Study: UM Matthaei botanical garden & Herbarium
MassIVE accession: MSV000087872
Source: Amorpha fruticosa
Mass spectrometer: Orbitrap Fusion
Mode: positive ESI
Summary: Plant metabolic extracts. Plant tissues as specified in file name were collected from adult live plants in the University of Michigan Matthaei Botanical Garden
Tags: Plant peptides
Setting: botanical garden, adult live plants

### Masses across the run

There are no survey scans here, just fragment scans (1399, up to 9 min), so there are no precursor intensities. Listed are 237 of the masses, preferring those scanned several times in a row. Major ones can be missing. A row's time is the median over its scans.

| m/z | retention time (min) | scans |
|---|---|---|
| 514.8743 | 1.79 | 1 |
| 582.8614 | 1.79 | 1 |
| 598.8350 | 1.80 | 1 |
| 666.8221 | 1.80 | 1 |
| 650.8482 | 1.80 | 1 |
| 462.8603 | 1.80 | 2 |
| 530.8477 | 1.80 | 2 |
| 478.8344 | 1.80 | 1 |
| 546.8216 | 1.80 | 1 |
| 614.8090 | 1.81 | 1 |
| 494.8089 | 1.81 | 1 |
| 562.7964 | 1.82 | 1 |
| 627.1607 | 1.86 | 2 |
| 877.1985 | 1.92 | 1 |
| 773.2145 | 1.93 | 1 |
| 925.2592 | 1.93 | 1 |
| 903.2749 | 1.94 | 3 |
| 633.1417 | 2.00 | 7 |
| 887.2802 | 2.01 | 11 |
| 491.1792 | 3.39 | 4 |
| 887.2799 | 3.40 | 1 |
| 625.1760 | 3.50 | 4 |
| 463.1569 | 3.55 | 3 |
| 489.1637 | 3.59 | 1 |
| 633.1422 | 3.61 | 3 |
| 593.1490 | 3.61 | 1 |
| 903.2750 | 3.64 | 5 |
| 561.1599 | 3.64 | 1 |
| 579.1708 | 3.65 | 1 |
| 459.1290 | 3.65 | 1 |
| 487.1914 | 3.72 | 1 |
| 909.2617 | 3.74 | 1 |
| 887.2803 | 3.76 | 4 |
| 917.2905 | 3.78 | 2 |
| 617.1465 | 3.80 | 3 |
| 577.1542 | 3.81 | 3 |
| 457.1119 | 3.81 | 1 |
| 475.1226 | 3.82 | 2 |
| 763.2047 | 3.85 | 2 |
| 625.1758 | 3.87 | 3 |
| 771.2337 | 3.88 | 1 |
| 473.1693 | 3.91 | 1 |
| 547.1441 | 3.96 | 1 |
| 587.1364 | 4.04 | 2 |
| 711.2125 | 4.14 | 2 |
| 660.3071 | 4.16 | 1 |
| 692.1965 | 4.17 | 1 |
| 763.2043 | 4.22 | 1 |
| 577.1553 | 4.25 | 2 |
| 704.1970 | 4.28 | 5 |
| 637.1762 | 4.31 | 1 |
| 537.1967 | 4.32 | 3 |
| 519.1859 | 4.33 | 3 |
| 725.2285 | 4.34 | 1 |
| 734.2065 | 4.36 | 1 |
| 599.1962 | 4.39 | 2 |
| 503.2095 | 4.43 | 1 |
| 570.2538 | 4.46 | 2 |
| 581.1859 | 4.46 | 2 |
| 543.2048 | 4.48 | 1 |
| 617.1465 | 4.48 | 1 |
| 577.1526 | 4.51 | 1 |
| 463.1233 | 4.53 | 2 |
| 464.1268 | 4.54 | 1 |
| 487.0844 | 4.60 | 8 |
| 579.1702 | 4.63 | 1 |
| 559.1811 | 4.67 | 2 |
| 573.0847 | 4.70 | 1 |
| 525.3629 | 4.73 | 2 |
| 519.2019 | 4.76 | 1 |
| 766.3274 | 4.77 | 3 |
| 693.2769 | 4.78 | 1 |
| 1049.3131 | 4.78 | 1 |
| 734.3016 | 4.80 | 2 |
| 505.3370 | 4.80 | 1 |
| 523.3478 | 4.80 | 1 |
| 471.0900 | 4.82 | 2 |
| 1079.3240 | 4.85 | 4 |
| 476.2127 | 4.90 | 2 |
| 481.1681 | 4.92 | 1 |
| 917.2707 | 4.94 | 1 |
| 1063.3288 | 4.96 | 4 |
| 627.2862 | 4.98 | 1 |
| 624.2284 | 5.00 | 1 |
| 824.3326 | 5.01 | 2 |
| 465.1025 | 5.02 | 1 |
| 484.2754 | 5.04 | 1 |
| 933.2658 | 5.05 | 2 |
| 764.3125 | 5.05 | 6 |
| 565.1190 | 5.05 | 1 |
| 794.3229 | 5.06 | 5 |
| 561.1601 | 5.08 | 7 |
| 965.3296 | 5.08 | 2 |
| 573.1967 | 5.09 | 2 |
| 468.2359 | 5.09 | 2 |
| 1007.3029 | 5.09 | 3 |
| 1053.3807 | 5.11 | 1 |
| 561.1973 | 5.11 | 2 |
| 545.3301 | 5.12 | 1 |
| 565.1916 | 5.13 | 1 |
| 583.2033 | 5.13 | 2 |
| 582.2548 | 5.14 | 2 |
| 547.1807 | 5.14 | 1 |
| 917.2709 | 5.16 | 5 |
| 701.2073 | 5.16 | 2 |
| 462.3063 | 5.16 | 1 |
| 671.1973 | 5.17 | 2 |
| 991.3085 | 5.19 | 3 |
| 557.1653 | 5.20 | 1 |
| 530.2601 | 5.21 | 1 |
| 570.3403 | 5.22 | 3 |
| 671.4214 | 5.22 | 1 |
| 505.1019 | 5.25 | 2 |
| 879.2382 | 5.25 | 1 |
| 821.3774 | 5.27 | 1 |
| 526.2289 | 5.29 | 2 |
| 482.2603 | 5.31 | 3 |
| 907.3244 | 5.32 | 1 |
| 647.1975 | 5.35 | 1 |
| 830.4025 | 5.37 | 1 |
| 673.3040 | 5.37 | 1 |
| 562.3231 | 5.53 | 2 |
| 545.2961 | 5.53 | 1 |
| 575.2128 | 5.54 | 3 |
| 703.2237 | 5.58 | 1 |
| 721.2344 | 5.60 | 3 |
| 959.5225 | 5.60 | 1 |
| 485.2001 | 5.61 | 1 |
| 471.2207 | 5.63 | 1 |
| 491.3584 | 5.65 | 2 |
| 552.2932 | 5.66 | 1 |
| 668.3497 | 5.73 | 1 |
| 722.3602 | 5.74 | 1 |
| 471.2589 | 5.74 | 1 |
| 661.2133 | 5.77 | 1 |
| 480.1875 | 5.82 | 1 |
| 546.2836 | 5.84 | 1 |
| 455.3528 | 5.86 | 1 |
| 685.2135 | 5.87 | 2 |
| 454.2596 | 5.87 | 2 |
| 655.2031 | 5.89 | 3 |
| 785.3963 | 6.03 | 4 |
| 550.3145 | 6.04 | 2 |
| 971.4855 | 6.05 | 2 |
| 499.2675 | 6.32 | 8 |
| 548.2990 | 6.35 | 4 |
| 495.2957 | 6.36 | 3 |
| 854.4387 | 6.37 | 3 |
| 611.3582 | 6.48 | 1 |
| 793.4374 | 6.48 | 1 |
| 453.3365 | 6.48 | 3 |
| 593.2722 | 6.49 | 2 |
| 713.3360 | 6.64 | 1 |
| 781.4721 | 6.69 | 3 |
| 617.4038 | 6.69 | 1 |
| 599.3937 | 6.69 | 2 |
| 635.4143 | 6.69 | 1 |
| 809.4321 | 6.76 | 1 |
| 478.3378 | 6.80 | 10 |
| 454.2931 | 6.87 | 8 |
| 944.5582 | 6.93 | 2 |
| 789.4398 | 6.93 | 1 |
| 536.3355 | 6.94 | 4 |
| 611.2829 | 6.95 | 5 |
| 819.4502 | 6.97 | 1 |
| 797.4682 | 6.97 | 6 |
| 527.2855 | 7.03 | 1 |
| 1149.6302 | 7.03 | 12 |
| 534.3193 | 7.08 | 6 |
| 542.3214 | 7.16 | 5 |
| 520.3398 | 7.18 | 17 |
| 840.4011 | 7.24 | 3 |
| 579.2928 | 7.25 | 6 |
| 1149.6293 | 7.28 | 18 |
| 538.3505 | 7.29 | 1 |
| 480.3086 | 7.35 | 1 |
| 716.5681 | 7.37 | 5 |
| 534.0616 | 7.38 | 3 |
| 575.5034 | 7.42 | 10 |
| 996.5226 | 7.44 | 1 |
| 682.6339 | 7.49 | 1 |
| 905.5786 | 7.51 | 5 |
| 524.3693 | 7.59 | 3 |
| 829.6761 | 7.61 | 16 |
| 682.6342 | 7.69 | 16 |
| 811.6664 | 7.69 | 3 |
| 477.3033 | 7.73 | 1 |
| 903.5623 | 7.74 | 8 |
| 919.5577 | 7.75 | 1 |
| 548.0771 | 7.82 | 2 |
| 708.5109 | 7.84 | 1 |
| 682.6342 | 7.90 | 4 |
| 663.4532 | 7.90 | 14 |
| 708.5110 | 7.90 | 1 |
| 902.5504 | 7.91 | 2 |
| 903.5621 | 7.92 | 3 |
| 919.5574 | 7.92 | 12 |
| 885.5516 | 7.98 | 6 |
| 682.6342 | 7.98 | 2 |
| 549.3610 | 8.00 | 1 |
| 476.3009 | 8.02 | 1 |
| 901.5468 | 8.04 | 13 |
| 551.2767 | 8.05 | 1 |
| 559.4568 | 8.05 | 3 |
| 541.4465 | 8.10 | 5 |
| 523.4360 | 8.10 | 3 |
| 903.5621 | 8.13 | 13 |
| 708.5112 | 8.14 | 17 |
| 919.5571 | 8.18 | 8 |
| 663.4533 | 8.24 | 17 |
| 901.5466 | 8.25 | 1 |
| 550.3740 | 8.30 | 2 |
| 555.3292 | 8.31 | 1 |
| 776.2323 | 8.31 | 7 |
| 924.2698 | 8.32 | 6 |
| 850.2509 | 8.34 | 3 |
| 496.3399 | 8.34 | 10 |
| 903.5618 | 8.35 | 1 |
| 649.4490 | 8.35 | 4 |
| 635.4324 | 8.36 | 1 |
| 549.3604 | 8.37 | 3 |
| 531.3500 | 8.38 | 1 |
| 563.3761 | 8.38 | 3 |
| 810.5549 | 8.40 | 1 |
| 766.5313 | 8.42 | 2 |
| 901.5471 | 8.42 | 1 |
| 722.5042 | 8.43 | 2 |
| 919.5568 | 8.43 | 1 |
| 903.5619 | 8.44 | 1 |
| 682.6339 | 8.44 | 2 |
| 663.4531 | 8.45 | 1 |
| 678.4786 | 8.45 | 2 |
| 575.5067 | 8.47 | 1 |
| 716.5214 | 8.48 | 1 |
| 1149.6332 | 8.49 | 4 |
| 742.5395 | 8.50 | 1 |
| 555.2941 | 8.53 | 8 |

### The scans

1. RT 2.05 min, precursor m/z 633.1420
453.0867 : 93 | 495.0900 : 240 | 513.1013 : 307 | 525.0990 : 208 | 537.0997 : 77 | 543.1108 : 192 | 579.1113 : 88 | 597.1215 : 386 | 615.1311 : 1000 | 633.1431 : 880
[M+Na]+ of C27H30O16: Luteolin 6-C-glucoside 8-C-arabinoside, O=c1cc(-c2ccc(O)c(O)c2)oc2c(C3OC(CO)C(O)C(O)C3O)c(O)c(C3OC(CO)C(O)C(O)C3O)c(O)c12, or an isomer much like it. (p = 0.91).
Peak formulas, by exact mass: 495.0900: C23H20NaO11+ | 513.1013: C23H22NaO12+ | 543.1108: C24H24NaO13+ (C3H6O3 lost) | 615.1311: C27H28NaO15+ (H2O lost) | 633.1431: precursor
Chance of each structure for C27H30O16 [M+Na]+: Luteolin 6-C-glucoside 8-C-arabinoside, O=c1cc(-c2ccc(O)c(O)c2)oc2c(C3OC(CO)C(O)C(O)C3O)c(O)c(C3OC(CO)C(O)C(O)C3O)c(O)c12: 0.36 | not listed: 0.64

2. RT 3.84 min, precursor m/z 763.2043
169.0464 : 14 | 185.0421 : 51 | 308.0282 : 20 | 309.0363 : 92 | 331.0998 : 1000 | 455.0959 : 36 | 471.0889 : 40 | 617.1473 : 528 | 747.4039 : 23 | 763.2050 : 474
[M+Na]+ of C33H40O19; a weak lead is CC1OC(Oc2c(-c3ccc(O)cc3)oc3cc(OC4OC(CO)C(O)C(O)C4OC4OC(C)C(O)C(O)C4O)cc(O)c3c2=O)C(O)C(O)C1O or something close to it. (p = 0.53).
Peak formulas, by exact mass: 185.0421: C6H10NaO5+ | 331.0998: C12H20NaO9+ | 617.1473: C27H30NaO15+ | 763.2050: precursor
Chance of each structure for C33H40O19 [M+Na]+: CC1OC(Oc2c(-c3ccc(O)cc3)oc3cc(OC4OC(CO)C(O)C(O)C4OC4OC(C)C(O)C(O)C4O)cc(O)c3c2=O)C(O)C(O)C1O: 0.32 | Kaempferol-3-Glucoside-2''-Rhamnoside-7-Rhamnoside, CC1OC(Oc2cc(O)c3c(=O)c(OC4OC(CO)C(O)C(O)C4OC4OC(C)C(O)C(O)C4O)c(-c4ccc(O)cc4)oc3c2)C(O)C(O)C1O: 0.23 | Kaempferol-3-O-robinoside-7-O-rhamnoside, CC1OC(OCC2OC(Oc3c(-c4ccc(O)cc4)oc4cc(OC5OC(C)C(O)C(O)C5O)cc(O)c4c3=O)C(O)C(O)C2O)C(O)C(O)C1O: 0.19 | not listed: 0.26

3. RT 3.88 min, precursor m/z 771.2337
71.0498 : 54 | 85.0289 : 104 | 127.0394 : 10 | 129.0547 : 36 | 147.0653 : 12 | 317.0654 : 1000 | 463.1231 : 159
[M+H]+ of C34H42O20; a weak lead is COc1cc(-c2oc3cc(OC4OC(COC5OC(C)C(O)C(O)C5O)C(O)C(O)C4O)cc(O)c3c(=O)c2OC2OC(C)C(O)C(O)C2O)ccc1O or something close to it. (p = 0.52).
Peak formulas, by exact mass: 71.0498: C4H7O+ | 85.0289: C4H5O2+ | 317.0654: C16H13O7+ | 463.1231: C22H23O11+

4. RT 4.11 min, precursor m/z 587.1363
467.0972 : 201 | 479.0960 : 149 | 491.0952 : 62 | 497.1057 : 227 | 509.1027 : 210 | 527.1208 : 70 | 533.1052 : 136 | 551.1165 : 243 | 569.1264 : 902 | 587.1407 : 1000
Formula C26H28O14, ion [M+Na]+. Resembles Schaftoside (O=c1cc(-c2ccc(O)cc2)oc2c(C3OCC(O)C(O)C3O)c(O)c(C3OC(CO)C(O)C(O)C3O)c(O)c12) but not peak for peak; possibly an isomer. Alternative with the same formula: Isoschaftoside (O=c1cc(-c2ccc(O)cc2)oc2c(C3OC(CO)C(O)C(O)C3O)c(O)c(C3OCC(O)C(O)C3O)c(O)c12).
Peak formulas, by exact mass: 479.0960: C23H20NaO10+ | 497.1057: C23H22NaO11+ (C3H6O3 lost) | 527.1208: C26H23O12+ | 569.1264: C26H26NaO13+ (H2O lost) | 587.1407: precursor

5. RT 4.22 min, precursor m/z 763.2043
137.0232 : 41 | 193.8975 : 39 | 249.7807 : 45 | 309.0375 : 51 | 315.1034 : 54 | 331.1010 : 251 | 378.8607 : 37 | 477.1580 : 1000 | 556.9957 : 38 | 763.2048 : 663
[M+Na]+ of C33H40O19: Clitorin, CC1OC(OCC2OC(Oc3c(-c4ccc(O)cc4)oc4cc(O)cc(O)c4c3=O)C(OC3OC(C)C(O)C(O)C3O)C(O)C2O)C(O)C(O)C1O, or an isomer much like it. (p = 0.95).
Peak formulas, by exact mass: 137.0232: C7H5O3+ | 309.0375: C15H10NaO6+ | 315.1034: C21H15O3+ | 331.1010: C12H20NaO9+ | 477.1580: C18H30NaO13+ | 763.2048: precursor
Chance of each structure for C33H40O19 [M+Na]+: Clitorin, CC1OC(OCC2OC(Oc3c(-c4ccc(O)cc4)oc4cc(O)cc(O)c4c3=O)C(OC3OC(C)C(O)C(O)C3O)C(O)C2O)C(O)C(O)C1O: 0.21 | CC1OC(OCC2OC(Oc3c(-c4ccc(O)cc4)oc4cc(O)cc(O)c4c3=O)C(O)C(OC3OC(C)C(O)C(O)C3O)C2O)C(O)C(O)C1O: 0.09 | not listed: 0.70

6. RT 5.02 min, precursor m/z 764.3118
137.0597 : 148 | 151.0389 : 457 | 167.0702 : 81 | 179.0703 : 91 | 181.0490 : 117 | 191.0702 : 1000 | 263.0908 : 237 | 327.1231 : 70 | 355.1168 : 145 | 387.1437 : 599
[M+NH4]+ of C37H46O16; a weak lead is COc1cc(C2OC(c3cc(OC)c(OC(CO)C(O)c4ccc(OC5OC(CO)C(O)C(O)C5O)c(OC)c4)c(OC)c3)C3COCC23)ccc1O or something close to it. (p = 0.52).
Peak formulas, by exact mass: 137.0597: C8H9O2+ | 151.0389: C8H7O3+ | 167.0702: C9H11O3+ | 179.0703: C10H11O3+ | 181.0490: C9H9O4+ | 191.0702: C11H11O3+ | 327.1231: C19H19O5+ | 387.1437: C21H23O7+

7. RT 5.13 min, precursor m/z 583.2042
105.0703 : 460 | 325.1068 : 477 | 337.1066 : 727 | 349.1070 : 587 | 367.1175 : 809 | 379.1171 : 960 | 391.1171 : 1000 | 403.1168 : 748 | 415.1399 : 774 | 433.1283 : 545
Likely O=C(CCc1ccccc1)c1c(O)c(C2OC(CO)C(O)C(O)C2O)c(O)c(C2OC(CO)C(O)C(O)C2O)c1O (C27H34O14, [M+H]+). Much of the strong signal is not assigned to this ion.

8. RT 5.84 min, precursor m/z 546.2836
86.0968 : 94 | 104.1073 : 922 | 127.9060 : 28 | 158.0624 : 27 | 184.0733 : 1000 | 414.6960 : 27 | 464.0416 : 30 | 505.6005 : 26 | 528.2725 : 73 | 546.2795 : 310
A weak lead: LPC 18:5;O2, C26H44NO9P, [M+H]+. (p = 0.68).
Peak formulas, by exact mass: 86.0968: C5H12N+ | 104.1073: C5H14NO+ | 184.0733: C5H15NO4P+ | 528.2725: C26H43NO8P+ (H2O lost) | 546.2795: precursor

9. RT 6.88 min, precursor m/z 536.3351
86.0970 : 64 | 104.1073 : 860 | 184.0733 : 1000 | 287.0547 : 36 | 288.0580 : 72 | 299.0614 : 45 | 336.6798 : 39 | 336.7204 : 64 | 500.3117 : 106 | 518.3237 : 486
A weak lead: LPC 18:2;O, C26H50NO8P, [M+H]+. (p = 0.93).
Peak formulas, by exact mass: 86.0970: C5H12N+ | 104.1073: C5H14NO+ | 184.0733: C5H15NO4P+ | 518.3237: C26H49NO7P+ (H2O lost)

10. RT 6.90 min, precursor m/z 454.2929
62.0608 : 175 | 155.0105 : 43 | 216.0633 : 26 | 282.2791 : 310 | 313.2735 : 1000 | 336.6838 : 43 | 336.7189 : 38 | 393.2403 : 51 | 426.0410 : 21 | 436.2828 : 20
LPE 16:0, C21H44NO7P, [M+H]+; lysophosphatidylethanolamine by its class-specific fragments. Branching and the place of the chain on the backbone are not determined.
Peak formulas, by exact mass: 62.0608: C2H8NO+ | 155.0105: C3H8O5P+ | 282.2791: C18H36NO+ | 313.2735: C19H37O3+ | 393.2403: C19H38O6P+ (C2H7NO lost)

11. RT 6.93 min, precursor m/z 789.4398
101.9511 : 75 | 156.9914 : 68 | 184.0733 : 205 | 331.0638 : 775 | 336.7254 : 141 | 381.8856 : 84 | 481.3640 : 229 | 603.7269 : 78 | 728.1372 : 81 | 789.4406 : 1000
[M+Na]+ of C41H66O13; probably Soyasaponin IV, CC1(C)CC(O)C2(C)CCC3(C)C(=CCC4C5(C)CCC(OC6OC(C(=O)O)C(O)C(O)C6OC6OCC(O)C(O)C6O)C(C)(CO)C5CCC43C)C2C1 or a near isomer. This scan alone may not settle the call. (p = 0.74).
Peak formulas, by exact mass: 331.0638: C11H16NaO10+ | 789.4406: precursor
Chance of each structure for C41H66O13 [M+Na]+: Soyasaponin IV, CC1(C)CC(O)C2(C)CCC3(C)C(=CCC4C5(C)CCC(OC6OC(C(=O)O)C(O)C(O)C6OC6OCC(O)C(O)C6O)C(C)(CO)C5CCC43C)C2C1: 0.21 | not listed: 0.79

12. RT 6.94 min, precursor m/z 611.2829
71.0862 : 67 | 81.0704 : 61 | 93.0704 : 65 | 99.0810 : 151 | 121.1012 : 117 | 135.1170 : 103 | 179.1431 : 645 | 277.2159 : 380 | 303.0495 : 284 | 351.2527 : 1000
A weak lead: PI 18:2, C27H47O13P, [M+H]+. (p = 0.78).
Peak formulas, by exact mass: 71.0862: C5H11+ | 81.0704: C6H9+ | 93.0704: C7H9+ | 99.0810: C6H11O+ | 121.1012: C9H13+ | 135.1170: C10H15+ | 179.1431: C12H19O+ | 277.2159: C18H29O2+ | 351.2527: C21H35O4+

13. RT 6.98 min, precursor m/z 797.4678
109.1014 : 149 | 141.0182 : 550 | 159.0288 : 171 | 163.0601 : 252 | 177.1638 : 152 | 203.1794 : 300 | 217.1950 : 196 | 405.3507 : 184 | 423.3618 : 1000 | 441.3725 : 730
[M+H]+ of C42H68O14; a weak lead is Soyasaponin III, CC1(C)CC(O)C2(C)CCC3(C)C(=CCC4C5(C)CCC(OC6OC(C(=O)O)C(O)C(O)C6OC6OC(CO)C(O)C(O)C6O)C(C)(CO)C5CCC43C)C2C1 or something close to it. (p = 0.52).
Peak formulas, by exact mass: 109.1014: C8H13+ | 141.0182: C6H5O4+ | 159.0288: C6H7O5+ | 163.0601: C6H11O5+ | 177.1638: C13H21+ | 203.1794: C15H23+ | 217.1950: C16H25+ | 423.3618: C30H47O+ | 441.3725: C30H49O2+
Chance of each structure for C42H68O14 [M+H]+: Soyasaponin III, CC1(C)CC(O)C2(C)CCC3(C)C(=CCC4C5(C)CCC(OC6OC(C(=O)O)C(O)C(O)C6OC6OC(CO)C(O)C(O)C6O)C(C)(CO)C5CCC43C)C2C1: 0.29 | not listed: 0.71

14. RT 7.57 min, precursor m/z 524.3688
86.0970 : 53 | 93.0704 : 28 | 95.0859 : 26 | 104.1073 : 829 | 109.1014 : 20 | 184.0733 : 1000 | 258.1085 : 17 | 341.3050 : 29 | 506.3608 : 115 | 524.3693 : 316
Fragments are those of a lysophosphatidylcholine. Mass fits LPC 18:0, C26H54NO7P, as [M+H]+.
Peak formulas, by exact mass: 86.0970: C5H12N+ | 104.1073: C5H14NO+ | 184.0733: C5H15NO4P+ | 506.3608: C26H53NO6P+ (H2O lost) | 524.3693: precursor

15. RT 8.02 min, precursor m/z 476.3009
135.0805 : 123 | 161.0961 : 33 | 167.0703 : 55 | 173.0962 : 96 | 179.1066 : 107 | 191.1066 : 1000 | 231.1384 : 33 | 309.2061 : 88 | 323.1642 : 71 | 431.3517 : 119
Likely CCCCOCCOCC(O)COc1ccc(C(C)(C)c2ccc(OCC3CO3)cc2)cc1 (C27H38O6, [M+NH4]+). (p = 0.76). Likely class: Benzene and substituted derivatives.
Peak formulas, by exact mass: 135.0805: C9H11O+ | 167.0703: C9H11O3+ | 173.0962: C12H13O+ | 179.1066: C11H15O2+ | 191.1066: C12H15O2+ (piece *C(C)(C)c1ccc(OCC2CO2)cc1) | 309.2061: C18H29O4+ (piece *C(C)(C)c1ccc(OCC(O)COCCOCCCC)cc1)
Chance of each structure for C27H38O6 [M+NH4]+: CCCCOCCOCC(O)COc1ccc(C(C)(C)c2ccc(OCC3CO3)cc2)cc1: 0.76 | not listed: 0.24

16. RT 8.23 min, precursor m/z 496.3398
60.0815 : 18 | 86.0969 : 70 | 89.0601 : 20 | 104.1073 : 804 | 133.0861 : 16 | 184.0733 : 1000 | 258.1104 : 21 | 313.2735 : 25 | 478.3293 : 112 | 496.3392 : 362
lysophosphatidylcholine; LPC 16:0; C24H50NO7P; [M+H]+.
Peak formulas, by exact mass: 86.0969: C5H12N+ | 104.1073: C5H14NO+ | 184.0733: C5H15NO4P+ | 478.3293: C24H49NO6P+ (H2O lost) | 496.3392: precursor

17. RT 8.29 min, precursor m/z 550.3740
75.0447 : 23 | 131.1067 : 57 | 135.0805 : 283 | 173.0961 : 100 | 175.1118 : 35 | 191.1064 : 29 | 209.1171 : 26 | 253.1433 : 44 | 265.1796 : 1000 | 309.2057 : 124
Tentatively CCCCOCCOCC(O)COc1ccc(C(C)(C)c2ccc(OCC(O)COCCCC)cc2)cc1 (C31H48O7, [M+NH4]+). (p = 0.65).
Peak formulas, by exact mass: 131.1067: C7H15O2+ | 135.0805: C9H11O+ | 173.0961: C12H13O+ | 253.1433: C14H21O4+ | 265.1796: C16H25O3+ | 309.2057: C18H29O4+
Chance of each structure for C31H48O7 [M+NH4]+: CCCCOCCOCC(O)COc1ccc(C(C)(C)c2ccc(OCC(O)COCCCC)cc2)cc1: 0.65 | CC(C)COCCOCC(O)COc1ccc(C(C)(C)c2ccc(OCC(O)COCC(C)C)cc2)cc1 (in silico): 0.03 | not listed: 0.32

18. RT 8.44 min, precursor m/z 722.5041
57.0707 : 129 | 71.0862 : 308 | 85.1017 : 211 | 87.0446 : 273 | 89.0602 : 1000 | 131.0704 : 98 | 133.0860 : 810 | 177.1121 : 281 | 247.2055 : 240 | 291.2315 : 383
[M+NH4]+ of C37H68O12; a weak lead is CCCCCCCCCc1ccc(OCCOCCOCCOCCOCCOCCOCCOCCOCCOCCOCCO)cc1 or something close to it. (p = 0.52). Likely class: Phenol ethers.
Peak formulas, by exact mass: 57.0707: C4H9+ | 71.0862: C5H11+ | 85.1017: C6H13+ | 87.0446: C4H7O2+ | 89.0602: C4H9O2+ | 131.0704: C6H11O3+ | 133.0860: C6H13O3+ | 177.1121: C8H17O4+ | 247.2055: C17H27O+ | 291.2315: C19H31O2+
Chance of each structure for C37H68O12 [M+NH4]+: CCCCCCCCCc1ccc(OCCOCCOCCOCCOCCOCCOCCOCCOCCOCCOCCO)cc1: 0.37 | CCCCCCC(C)(C)c1ccc(OCCOCCOCCOCCOCCOCCOCCOCCOCCOCCOCCO)cc1: 0.11 | CCC(C)CCC(CC)c1ccc(OCCOCCOCCOCCOCCOCCOCCOCCOCCOCCOCCO)cc1: 0.06 | not listed: 0.46

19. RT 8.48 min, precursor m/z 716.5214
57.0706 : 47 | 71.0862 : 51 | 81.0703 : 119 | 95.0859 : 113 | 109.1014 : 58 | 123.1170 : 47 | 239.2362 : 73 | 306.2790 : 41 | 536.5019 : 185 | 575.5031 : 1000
Fragments are those of a phosphatidylethanolamine. Mass fits PE 34:2, C39H74NO8P, as [M+H]+.
Peak formulas, by exact mass: 57.0706: C4H9+ | 71.0862: C5H11+ | 81.0703: C6H9+ | 95.0859: C7H11+ | 109.1014: C8H13+ | 123.1170: C9H15+ | 306.2790: C20H36NO+ | 575.5031: C37H67O4+

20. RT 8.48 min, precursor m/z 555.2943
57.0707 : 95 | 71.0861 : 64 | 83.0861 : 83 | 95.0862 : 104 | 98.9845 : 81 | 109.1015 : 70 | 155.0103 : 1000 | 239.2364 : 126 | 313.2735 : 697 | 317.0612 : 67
Lipid LPI 16:0 (C25H49O12P, [M+H-H2O]+); chains and positions are not fixed. (p = 0.91).
Peak formulas, by exact mass: 57.0707: C4H9+ | 71.0861: C5H11+ | 83.0861: C6H11+ | 95.0862: C7H11+ | 98.9845: H4O4P+ | 109.1015: C8H13+ | 155.0103: C3H8O5P+ | 313.2735: C19H37O3+

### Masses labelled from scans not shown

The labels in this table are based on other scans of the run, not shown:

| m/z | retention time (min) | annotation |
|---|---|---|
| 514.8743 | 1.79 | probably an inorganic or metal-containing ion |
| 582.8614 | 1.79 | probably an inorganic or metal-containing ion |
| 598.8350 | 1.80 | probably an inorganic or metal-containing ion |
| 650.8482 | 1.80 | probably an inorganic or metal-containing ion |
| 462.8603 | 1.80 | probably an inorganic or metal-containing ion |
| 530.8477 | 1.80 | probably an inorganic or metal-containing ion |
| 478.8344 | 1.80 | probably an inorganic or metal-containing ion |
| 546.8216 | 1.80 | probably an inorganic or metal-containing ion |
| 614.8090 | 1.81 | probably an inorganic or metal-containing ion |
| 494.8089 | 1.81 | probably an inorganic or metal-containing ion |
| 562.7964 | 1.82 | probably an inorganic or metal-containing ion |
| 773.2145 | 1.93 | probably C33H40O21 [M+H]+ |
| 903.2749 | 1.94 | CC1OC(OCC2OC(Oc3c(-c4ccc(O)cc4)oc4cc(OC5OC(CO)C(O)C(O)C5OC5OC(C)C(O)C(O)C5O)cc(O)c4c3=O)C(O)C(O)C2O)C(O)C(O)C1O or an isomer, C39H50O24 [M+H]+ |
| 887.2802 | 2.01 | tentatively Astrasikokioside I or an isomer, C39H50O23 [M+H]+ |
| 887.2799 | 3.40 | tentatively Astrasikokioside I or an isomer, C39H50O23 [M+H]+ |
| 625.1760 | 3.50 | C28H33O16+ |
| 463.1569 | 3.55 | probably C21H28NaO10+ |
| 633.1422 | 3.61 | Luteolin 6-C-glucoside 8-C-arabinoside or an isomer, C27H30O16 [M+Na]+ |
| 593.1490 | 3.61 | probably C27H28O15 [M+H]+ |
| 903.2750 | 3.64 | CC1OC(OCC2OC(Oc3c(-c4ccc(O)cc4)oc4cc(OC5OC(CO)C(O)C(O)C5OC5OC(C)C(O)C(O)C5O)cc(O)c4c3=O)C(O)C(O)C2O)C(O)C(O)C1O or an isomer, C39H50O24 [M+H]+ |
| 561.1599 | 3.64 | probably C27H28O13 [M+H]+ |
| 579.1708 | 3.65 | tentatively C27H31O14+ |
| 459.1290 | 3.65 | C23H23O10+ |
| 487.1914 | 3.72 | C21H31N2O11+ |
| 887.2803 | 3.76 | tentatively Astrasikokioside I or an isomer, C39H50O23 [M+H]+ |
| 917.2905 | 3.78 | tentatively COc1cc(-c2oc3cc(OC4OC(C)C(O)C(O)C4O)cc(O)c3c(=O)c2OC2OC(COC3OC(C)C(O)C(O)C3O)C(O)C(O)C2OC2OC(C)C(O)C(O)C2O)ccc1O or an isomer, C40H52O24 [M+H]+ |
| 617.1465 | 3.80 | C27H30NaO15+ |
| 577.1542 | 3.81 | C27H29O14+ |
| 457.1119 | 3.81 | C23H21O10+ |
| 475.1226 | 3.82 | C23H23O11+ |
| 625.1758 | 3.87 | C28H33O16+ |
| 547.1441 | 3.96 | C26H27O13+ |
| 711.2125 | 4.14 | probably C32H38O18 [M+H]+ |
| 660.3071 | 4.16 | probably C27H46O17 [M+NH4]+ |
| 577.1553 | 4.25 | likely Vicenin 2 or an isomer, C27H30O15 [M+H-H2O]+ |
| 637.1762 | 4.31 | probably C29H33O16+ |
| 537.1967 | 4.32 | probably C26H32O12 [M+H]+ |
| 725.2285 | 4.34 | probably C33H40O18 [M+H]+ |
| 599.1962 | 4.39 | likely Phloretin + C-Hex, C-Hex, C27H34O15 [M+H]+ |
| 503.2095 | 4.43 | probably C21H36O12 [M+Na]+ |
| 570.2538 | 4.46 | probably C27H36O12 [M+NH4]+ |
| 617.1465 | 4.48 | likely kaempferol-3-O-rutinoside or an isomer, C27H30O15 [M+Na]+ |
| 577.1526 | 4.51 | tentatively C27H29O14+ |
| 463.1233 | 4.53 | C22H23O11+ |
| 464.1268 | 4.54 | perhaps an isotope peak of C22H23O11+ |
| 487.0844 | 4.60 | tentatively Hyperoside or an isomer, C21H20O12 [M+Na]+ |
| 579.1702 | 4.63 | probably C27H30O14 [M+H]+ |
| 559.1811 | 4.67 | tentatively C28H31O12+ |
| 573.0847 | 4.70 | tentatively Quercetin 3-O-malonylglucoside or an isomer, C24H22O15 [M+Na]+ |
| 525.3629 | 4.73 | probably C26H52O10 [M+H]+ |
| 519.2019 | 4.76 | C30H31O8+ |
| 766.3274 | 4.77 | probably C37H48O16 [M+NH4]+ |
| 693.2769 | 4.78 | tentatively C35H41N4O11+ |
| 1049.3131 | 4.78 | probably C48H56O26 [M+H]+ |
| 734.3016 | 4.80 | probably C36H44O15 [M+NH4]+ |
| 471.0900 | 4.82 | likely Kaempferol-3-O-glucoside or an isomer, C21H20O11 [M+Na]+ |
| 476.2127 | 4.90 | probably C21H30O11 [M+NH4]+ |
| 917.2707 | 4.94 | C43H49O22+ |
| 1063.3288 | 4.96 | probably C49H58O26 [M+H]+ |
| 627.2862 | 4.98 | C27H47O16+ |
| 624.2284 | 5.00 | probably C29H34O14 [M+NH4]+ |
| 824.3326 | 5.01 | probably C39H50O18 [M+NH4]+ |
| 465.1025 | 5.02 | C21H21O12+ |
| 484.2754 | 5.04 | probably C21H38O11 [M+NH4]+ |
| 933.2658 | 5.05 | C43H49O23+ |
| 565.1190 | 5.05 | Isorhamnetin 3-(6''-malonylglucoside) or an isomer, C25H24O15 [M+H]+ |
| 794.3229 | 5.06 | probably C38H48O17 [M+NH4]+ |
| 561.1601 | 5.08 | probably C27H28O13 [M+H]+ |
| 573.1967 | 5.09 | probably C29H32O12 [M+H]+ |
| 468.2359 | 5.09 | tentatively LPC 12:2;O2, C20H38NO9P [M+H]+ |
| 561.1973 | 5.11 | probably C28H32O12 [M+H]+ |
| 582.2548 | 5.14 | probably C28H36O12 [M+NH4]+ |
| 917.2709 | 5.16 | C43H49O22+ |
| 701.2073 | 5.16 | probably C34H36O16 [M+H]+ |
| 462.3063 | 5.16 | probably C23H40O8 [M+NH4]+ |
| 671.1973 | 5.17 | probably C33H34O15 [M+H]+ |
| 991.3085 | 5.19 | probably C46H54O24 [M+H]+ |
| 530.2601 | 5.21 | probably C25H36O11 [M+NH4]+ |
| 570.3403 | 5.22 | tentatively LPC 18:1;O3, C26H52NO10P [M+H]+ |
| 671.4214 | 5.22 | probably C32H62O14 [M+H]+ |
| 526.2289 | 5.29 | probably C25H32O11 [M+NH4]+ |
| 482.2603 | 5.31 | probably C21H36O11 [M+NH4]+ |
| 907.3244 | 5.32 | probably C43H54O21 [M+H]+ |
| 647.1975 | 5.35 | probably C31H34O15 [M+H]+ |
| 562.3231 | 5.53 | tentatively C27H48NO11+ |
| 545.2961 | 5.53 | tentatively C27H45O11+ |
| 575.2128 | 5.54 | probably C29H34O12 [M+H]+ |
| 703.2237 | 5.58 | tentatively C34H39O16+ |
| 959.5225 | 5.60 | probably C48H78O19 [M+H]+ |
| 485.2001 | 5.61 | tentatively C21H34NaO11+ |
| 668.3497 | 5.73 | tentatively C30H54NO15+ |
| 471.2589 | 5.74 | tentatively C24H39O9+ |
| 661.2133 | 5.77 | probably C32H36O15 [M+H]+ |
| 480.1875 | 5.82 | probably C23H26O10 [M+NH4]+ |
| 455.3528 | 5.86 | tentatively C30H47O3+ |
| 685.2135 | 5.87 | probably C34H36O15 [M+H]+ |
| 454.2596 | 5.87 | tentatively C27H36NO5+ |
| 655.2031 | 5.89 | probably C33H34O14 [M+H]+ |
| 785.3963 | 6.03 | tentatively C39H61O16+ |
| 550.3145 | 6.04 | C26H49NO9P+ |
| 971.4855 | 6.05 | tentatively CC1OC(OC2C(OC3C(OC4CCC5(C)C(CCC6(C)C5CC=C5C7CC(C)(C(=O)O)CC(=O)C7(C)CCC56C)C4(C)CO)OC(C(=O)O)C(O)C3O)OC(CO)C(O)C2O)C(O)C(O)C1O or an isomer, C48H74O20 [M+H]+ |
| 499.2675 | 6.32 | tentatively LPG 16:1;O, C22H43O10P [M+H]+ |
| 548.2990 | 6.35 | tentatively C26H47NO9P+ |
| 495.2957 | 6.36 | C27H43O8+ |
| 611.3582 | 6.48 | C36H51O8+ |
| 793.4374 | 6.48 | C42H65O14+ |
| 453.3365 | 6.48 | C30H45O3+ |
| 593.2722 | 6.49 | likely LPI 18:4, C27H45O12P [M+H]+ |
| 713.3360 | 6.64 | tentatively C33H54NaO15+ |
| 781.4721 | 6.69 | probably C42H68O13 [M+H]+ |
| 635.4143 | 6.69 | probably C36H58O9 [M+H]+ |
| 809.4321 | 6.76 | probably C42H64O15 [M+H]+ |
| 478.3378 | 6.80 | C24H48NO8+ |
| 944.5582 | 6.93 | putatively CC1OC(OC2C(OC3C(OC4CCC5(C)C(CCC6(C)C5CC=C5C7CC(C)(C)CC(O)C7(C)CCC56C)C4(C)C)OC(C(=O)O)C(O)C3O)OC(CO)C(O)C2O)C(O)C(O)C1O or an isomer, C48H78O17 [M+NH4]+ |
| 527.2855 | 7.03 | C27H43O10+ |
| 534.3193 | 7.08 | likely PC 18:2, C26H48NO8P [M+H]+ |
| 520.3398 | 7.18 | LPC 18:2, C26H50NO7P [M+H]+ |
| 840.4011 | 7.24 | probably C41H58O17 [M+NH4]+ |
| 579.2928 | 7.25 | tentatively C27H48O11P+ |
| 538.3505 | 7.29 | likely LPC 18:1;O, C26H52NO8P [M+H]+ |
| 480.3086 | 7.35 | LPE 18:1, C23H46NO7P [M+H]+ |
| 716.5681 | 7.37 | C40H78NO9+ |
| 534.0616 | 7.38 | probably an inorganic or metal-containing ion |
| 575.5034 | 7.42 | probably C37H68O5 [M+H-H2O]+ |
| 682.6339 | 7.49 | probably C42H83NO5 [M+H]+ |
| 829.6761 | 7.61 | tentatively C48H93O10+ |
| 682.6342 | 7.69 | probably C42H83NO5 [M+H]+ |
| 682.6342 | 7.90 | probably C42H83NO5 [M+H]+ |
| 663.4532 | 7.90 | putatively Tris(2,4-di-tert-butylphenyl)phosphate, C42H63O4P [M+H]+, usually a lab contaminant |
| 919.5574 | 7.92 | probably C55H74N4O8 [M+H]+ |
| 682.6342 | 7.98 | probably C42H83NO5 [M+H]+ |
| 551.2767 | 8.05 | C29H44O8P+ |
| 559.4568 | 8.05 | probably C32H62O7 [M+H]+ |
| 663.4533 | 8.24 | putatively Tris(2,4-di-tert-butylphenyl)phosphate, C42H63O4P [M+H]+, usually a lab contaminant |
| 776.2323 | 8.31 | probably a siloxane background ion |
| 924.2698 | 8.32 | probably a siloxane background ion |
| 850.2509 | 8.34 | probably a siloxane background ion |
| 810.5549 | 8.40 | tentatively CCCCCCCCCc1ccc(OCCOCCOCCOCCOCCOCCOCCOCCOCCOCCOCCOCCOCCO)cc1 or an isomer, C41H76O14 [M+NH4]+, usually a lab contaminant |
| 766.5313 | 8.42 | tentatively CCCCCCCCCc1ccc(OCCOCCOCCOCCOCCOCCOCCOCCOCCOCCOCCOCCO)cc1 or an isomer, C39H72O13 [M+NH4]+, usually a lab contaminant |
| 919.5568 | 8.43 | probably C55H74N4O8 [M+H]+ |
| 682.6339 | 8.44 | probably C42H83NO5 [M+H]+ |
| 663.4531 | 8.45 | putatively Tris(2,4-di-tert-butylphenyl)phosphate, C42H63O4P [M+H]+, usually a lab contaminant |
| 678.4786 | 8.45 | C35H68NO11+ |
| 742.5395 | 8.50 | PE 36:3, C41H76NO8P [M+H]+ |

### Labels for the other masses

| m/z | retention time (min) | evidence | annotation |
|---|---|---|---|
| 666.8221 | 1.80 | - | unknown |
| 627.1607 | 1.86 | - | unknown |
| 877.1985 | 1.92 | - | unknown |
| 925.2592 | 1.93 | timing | probably [M+Na]+ of the molecule that gives 903.2749 (C39H50O24) |
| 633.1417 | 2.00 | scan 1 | Luteolin 6-C-glucoside 8-C-arabinoside or an isomer, C27H30O16 [M+Na]+ |
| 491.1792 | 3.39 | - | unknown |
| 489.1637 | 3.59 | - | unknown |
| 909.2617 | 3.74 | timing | probably [M+Na]+ of the molecule that gives 887.2803 (tentatively Astrasikokioside I or an isomer) |
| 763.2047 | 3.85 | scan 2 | tentatively CC1OC(Oc2c(-c3ccc(O)cc3)oc3cc(OC4OC(CO)C(O)C(O)C4OC4OC(C)C(O)C(O)C4O)cc(O)c3c2=O)C(O)C(O)C1O or an isomer, C33H40O19 [M+Na]+ |
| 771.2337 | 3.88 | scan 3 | tentatively COc1cc(-c2oc3cc(OC4OC(COC5OC(C)C(O)C(O)C5O)C(O)C(O)C4O)cc(O)c3c(=O)c2OC2OC(C)C(O)C(O)C2O)ccc1O or an isomer, C34H42O20 [M+H]+ |
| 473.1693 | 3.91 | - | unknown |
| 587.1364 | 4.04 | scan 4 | tentatively Schaftoside or an isomer, C26H28O14 [M+Na]+ |
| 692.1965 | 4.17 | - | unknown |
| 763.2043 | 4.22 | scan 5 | Clitorin or an isomer, C33H40O19 [M+Na]+ |
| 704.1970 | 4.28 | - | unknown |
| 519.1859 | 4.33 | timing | probably [M+H-H2O]+ of the molecule that gives 537.1967 (C26H32O12) |
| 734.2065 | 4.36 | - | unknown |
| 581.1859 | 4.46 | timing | probably [M+H-H2O]+ of the molecule that gives 599.1962 (likely Phloretin + C-Hex, C-Hex) |
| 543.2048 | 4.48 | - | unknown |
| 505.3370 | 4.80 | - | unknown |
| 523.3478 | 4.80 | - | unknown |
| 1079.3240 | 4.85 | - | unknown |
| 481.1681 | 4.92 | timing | probably [M+Na]+ of the molecule that gives 476.2127 (C21H30O11) |
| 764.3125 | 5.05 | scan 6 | tentatively COc1cc(C2OC(c3cc(OC)c(OC(CO)C(O)c4ccc(OC5OC(CO)C(O)C(O)C5O)c(OC)c4)c(OC)c3)C3COCC23)ccc1O or an isomer, C37H46O16 [M+NH4]+ |
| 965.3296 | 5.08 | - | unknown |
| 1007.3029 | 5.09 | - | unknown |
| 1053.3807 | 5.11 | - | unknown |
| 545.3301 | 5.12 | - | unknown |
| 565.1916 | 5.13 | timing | probably [M+H-H2O]+ of the molecule that gives 583.2033 (C27H34O14) |
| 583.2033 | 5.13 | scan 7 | likely O=C(CCc1ccccc1)c1c(O)c(C2OC(CO)C(O)C(O)C2O)c(O)c(C2OC(CO)C(O)C(O)C2O)c1O, C27H34O14 [M+H]+ (the spectrum may be mixed) |
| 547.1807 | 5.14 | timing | probably [M+H-2H2O]+ of the molecule that gives 583.2033 (C27H34O14) |
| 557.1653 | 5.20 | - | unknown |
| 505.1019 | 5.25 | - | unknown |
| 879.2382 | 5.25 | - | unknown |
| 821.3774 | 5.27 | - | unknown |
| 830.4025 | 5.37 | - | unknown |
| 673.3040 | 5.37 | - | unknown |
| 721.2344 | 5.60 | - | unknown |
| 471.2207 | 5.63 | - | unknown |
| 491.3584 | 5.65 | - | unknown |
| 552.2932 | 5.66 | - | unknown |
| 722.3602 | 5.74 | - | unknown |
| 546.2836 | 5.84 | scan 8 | tentatively LPC 18:5;O2, C26H44NO9P [M+H]+ |
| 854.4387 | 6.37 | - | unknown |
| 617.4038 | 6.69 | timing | probably [M+H-H2O]+ of the molecule that gives 635.4143 (C36H58O9) |
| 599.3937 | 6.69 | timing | probably [M+H-2H2O]+ of the molecule that gives 635.4143 (C36H58O9) |
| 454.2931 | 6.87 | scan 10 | LPE 16:0, C21H44NO7P [M+H]+ |
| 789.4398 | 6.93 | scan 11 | likely Soyasaponin IV or an isomer, C41H66O13 [M+Na]+ |
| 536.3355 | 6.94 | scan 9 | tentatively LPC 18:2;O, C26H50NO8P [M+H]+ |
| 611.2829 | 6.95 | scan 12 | tentatively PI 18:2, C27H47O13P [M+H]+ |
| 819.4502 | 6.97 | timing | probably [M+Na]+ of the molecule that gives 797.4682 (tentatively Soyasaponin III or an isomer) |
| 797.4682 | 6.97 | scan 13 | tentatively Soyasaponin III or an isomer, C42H68O14 [M+H]+ |
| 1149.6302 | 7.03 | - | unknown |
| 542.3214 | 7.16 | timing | probably [M+Na]+ of the molecule that gives 520.3398 (LPC 18:2) |
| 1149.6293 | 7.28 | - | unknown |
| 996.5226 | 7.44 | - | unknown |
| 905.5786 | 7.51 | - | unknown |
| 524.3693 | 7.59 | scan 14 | LPC 18:0, C26H54NO7P [M+H]+ |
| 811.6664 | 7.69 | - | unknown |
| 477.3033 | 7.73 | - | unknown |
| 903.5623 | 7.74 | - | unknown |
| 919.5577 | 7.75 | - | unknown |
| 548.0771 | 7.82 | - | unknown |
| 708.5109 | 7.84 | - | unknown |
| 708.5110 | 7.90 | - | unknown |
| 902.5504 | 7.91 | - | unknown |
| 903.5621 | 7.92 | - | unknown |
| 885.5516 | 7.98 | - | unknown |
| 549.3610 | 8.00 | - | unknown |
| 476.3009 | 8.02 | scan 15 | likely CCCCOCCOCC(O)COc1ccc(C(C)(C)c2ccc(OCC3CO3)cc2)cc1, C27H38O6 [M+NH4]+, usually a lab contaminant |
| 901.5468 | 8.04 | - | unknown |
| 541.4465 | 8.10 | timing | probably [M+H-H2O]+ of the molecule that gives 559.4568 (C32H62O7) |
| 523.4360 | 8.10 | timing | probably [M+H-2H2O]+ of the molecule that gives 559.4568 (C32H62O7) |
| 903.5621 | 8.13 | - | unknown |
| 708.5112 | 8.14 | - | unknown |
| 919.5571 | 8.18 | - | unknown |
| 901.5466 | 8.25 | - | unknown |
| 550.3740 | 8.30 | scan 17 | tentatively CCCCOCCOCC(O)COc1ccc(C(C)(C)c2ccc(OCC(O)COCCCC)cc2)cc1, C31H48O7 [M+NH4]+, usually a lab contaminant |
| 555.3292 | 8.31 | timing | probably [M+Na]+ of the molecule that gives 550.3740 (C31H48O7), usually a lab contaminant |
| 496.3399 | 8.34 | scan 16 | LPC 16:0, C24H50NO7P [M+H]+ |
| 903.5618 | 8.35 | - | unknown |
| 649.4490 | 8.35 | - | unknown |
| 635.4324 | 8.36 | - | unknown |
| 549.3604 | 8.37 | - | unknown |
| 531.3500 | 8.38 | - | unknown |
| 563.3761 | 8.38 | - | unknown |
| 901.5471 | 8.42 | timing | probably [M+H-H2O]+ of the molecule that gives 919.5568 (C55H74N4O8) |
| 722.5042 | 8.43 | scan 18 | tentatively CCCCCCCCCc1ccc(OCCOCCOCCOCCOCCOCCOCCOCCOCCOCCOCCO)cc1 or an isomer, C37H68O12 [M+NH4]+, usually a lab contaminant |
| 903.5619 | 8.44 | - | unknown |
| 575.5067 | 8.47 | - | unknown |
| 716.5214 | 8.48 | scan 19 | PE 34:2, C39H74NO8P [M+H]+ |
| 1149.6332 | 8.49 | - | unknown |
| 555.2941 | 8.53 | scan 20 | LPI 16:0, C25H49O12P [M+H-H2O]+ |

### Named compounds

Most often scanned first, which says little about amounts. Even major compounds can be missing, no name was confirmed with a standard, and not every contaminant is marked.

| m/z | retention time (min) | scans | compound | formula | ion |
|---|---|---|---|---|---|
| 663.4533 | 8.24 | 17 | putatively Tris(2,4-di-tert-butylphenyl)phosphate, usually a lab contaminant | C42H63O4P | [M+H]+ |
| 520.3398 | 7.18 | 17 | LPC 18:2 | C26H50NO7P | [M+H]+ |
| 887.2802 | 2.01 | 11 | tentatively Astrasikokioside I or an isomer | C39H50O23 | [M+H]+ |
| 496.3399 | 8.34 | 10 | LPC 16:0 | C24H50NO7P | [M+H]+ |
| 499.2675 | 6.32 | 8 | tentatively LPG 16:1;O | C22H43O10P | [M+H]+ |
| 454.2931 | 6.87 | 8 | LPE 16:0 | C21H44NO7P | [M+H]+ |
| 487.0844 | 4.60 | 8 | tentatively Hyperoside or an isomer | C21H20O12 | [M+Na]+ |
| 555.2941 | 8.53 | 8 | LPI 16:0 | C25H49O12P | [M+H-H2O]+ |
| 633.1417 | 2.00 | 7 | Luteolin 6-C-glucoside 8-C-arabinoside or an isomer | C27H30O16 | [M+Na]+ |
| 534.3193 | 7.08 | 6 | likely PC 18:2 | C26H48NO8P | [M+H]+ |
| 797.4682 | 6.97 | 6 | tentatively Soyasaponin III or an isomer | C42H68O14 | [M+H]+ |
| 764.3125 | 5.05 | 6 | tentatively COc1cc(C2OC(c3cc(OC)c(OC(CO)C(O)c4ccc(OC5OC(CO)C(O)C(O)C5O)c(OC)c4)c(OC)c3)C3COCC23)ccc1O or an isomer | C37H46O16 | [M+NH4]+ |
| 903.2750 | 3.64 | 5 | CC1OC(OCC2OC(Oc3c(-c4ccc(O)cc4)oc4cc(OC5OC(CO)C(O)C(O)C5OC5OC(C)C(O)C(O)C5O)cc(O)c4c3=O)C(O)C(O)C2O)C(O)C(O)C1O or an isomer | C39H50O24 | [M+H]+ |
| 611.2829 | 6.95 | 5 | tentatively PI 18:2 | C27H47O13P | [M+H]+ |
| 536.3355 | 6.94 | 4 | tentatively LPC 18:2;O | C26H50NO8P | [M+H]+ |
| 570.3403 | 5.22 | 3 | tentatively LPC 18:1;O3 | C26H52NO10P | [M+H]+ |
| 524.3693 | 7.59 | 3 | LPC 18:0 | C26H54NO7P | [M+H]+ |
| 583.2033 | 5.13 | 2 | likely O=C(CCc1ccccc1)c1c(O)c(C2OC(CO)C(O)C(O)C2O)c(O)c(C2OC(CO)C(O)C(O)C2O)c1O (the spectrum may be mixed) | C27H34O14 | [M+H]+ |
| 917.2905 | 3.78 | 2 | tentatively COc1cc(-c2oc3cc(OC4OC(C)C(O)C(O)C4O)cc(O)c3c(=O)c2OC2OC(COC3OC(C)C(O)C(O)C3O)C(O)C(O)C2OC2OC(C)C(O)C(O)C2O)ccc1O or an isomer | C40H52O24 | [M+H]+ |
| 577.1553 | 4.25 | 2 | likely Vicenin 2 or an isomer | C27H30O15 | [M+H-H2O]+ |
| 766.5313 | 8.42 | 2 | tentatively CCCCCCCCCc1ccc(OCCOCCOCCOCCOCCOCCOCCOCCOCCOCCOCCOCCO)cc1 or an isomer, usually a lab contaminant | C39H72O13 | [M+NH4]+ |
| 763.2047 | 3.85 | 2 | tentatively CC1OC(Oc2c(-c3ccc(O)cc3)oc3cc(OC4OC(CO)C(O)C(O)C4OC4OC(C)C(O)C(O)C4O)cc(O)c3c2=O)C(O)C(O)C1O or an isomer | C33H40O19 | [M+Na]+ |
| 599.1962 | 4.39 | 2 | likely Phloretin + C-Hex, C-Hex | C27H34O15 | [M+H]+ |
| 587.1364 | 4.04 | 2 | tentatively Schaftoside or an isomer | C26H28O14 | [M+Na]+ |
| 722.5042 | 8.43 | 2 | tentatively CCCCCCCCCc1ccc(OCCOCCOCCOCCOCCOCCOCCOCCOCCOCCOCCO)cc1 or an isomer, usually a lab contaminant | C37H68O12 | [M+NH4]+ |
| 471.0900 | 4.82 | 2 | likely Kaempferol-3-O-glucoside or an isomer | C21H20O11 | [M+Na]+ |
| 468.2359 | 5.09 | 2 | tentatively LPC 12:2;O2 | C20H38NO9P | [M+H]+ |
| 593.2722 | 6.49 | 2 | likely LPI 18:4 | C27H45O12P | [M+H]+ |
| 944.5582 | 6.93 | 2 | putatively CC1OC(OC2C(OC3C(OC4CCC5(C)C(CCC6(C)C5CC=C5C7CC(C)(C)CC(O)C7(C)CCC56C)C4(C)C)OC(C(=O)O)C(O)C3O)OC(CO)C(O)C2O)C(O)C(O)C1O or an isomer | C48H78O17 | [M+NH4]+ |
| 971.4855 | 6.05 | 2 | tentatively CC1OC(OC2C(OC3C(OC4CCC5(C)C(CCC6(C)C5CC=C5C7CC(C)(C(=O)O)CC(=O)C7(C)CCC56C)C4(C)CO)OC(C(=O)O)C(O)C3O)OC(CO)C(O)C2O)C(O)C(O)C1O or an isomer | C48H74O20 | [M+H]+ |
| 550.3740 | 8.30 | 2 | tentatively CCCCOCCOCC(O)COc1ccc(C(C)(C)c2ccc(OCC(O)COCCCC)cc2)cc1, usually a lab contaminant | C31H48O7 | [M+NH4]+ |
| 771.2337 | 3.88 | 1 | tentatively COc1cc(-c2oc3cc(OC4OC(COC5OC(C)C(O)C(O)C5O)C(O)C(O)C4O)cc(O)c3c(=O)c2OC2OC(C)C(O)C(O)C2O)ccc1O or an isomer | C34H42O20 | [M+H]+ |
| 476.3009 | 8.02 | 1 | likely CCCCOCCOCC(O)COc1ccc(C(C)(C)c2ccc(OCC3CO3)cc2)cc1, usually a lab contaminant | C27H38O6 | [M+NH4]+ |
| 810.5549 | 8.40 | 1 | tentatively CCCCCCCCCc1ccc(OCCOCCOCCOCCOCCOCCOCCOCCOCCOCCOCCOCCOCCO)cc1 or an isomer, usually a lab contaminant | C41H76O14 | [M+NH4]+ |
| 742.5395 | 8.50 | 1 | PE 36:3 | C41H76NO8P | [M+H]+ |
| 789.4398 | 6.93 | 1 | likely Soyasaponin IV or an isomer | C41H66O13 | [M+Na]+ |
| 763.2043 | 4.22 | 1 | Clitorin or an isomer | C33H40O19 | [M+Na]+ |
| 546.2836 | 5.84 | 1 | tentatively LPC 18:5;O2 | C26H44NO9P | [M+H]+ |
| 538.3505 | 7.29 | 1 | likely LPC 18:1;O | C26H52NO8P | [M+H]+ |
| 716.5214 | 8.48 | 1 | PE 34:2 | C39H74NO8P | [M+H]+ |
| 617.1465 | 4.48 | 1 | likely kaempferol-3-O-rutinoside or an isomer | C27H30O15 | [M+Na]+ |
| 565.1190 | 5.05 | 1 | Isorhamnetin 3-(6''-malonylglucoside) or an isomer | C25H24O15 | [M+H]+ |
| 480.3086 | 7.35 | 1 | LPE 18:1 | C23H46NO7P | [M+H]+ |
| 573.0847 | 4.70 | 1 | tentatively Quercetin 3-O-malonylglucoside or an isomer | C24H22O15 | [M+Na]+ |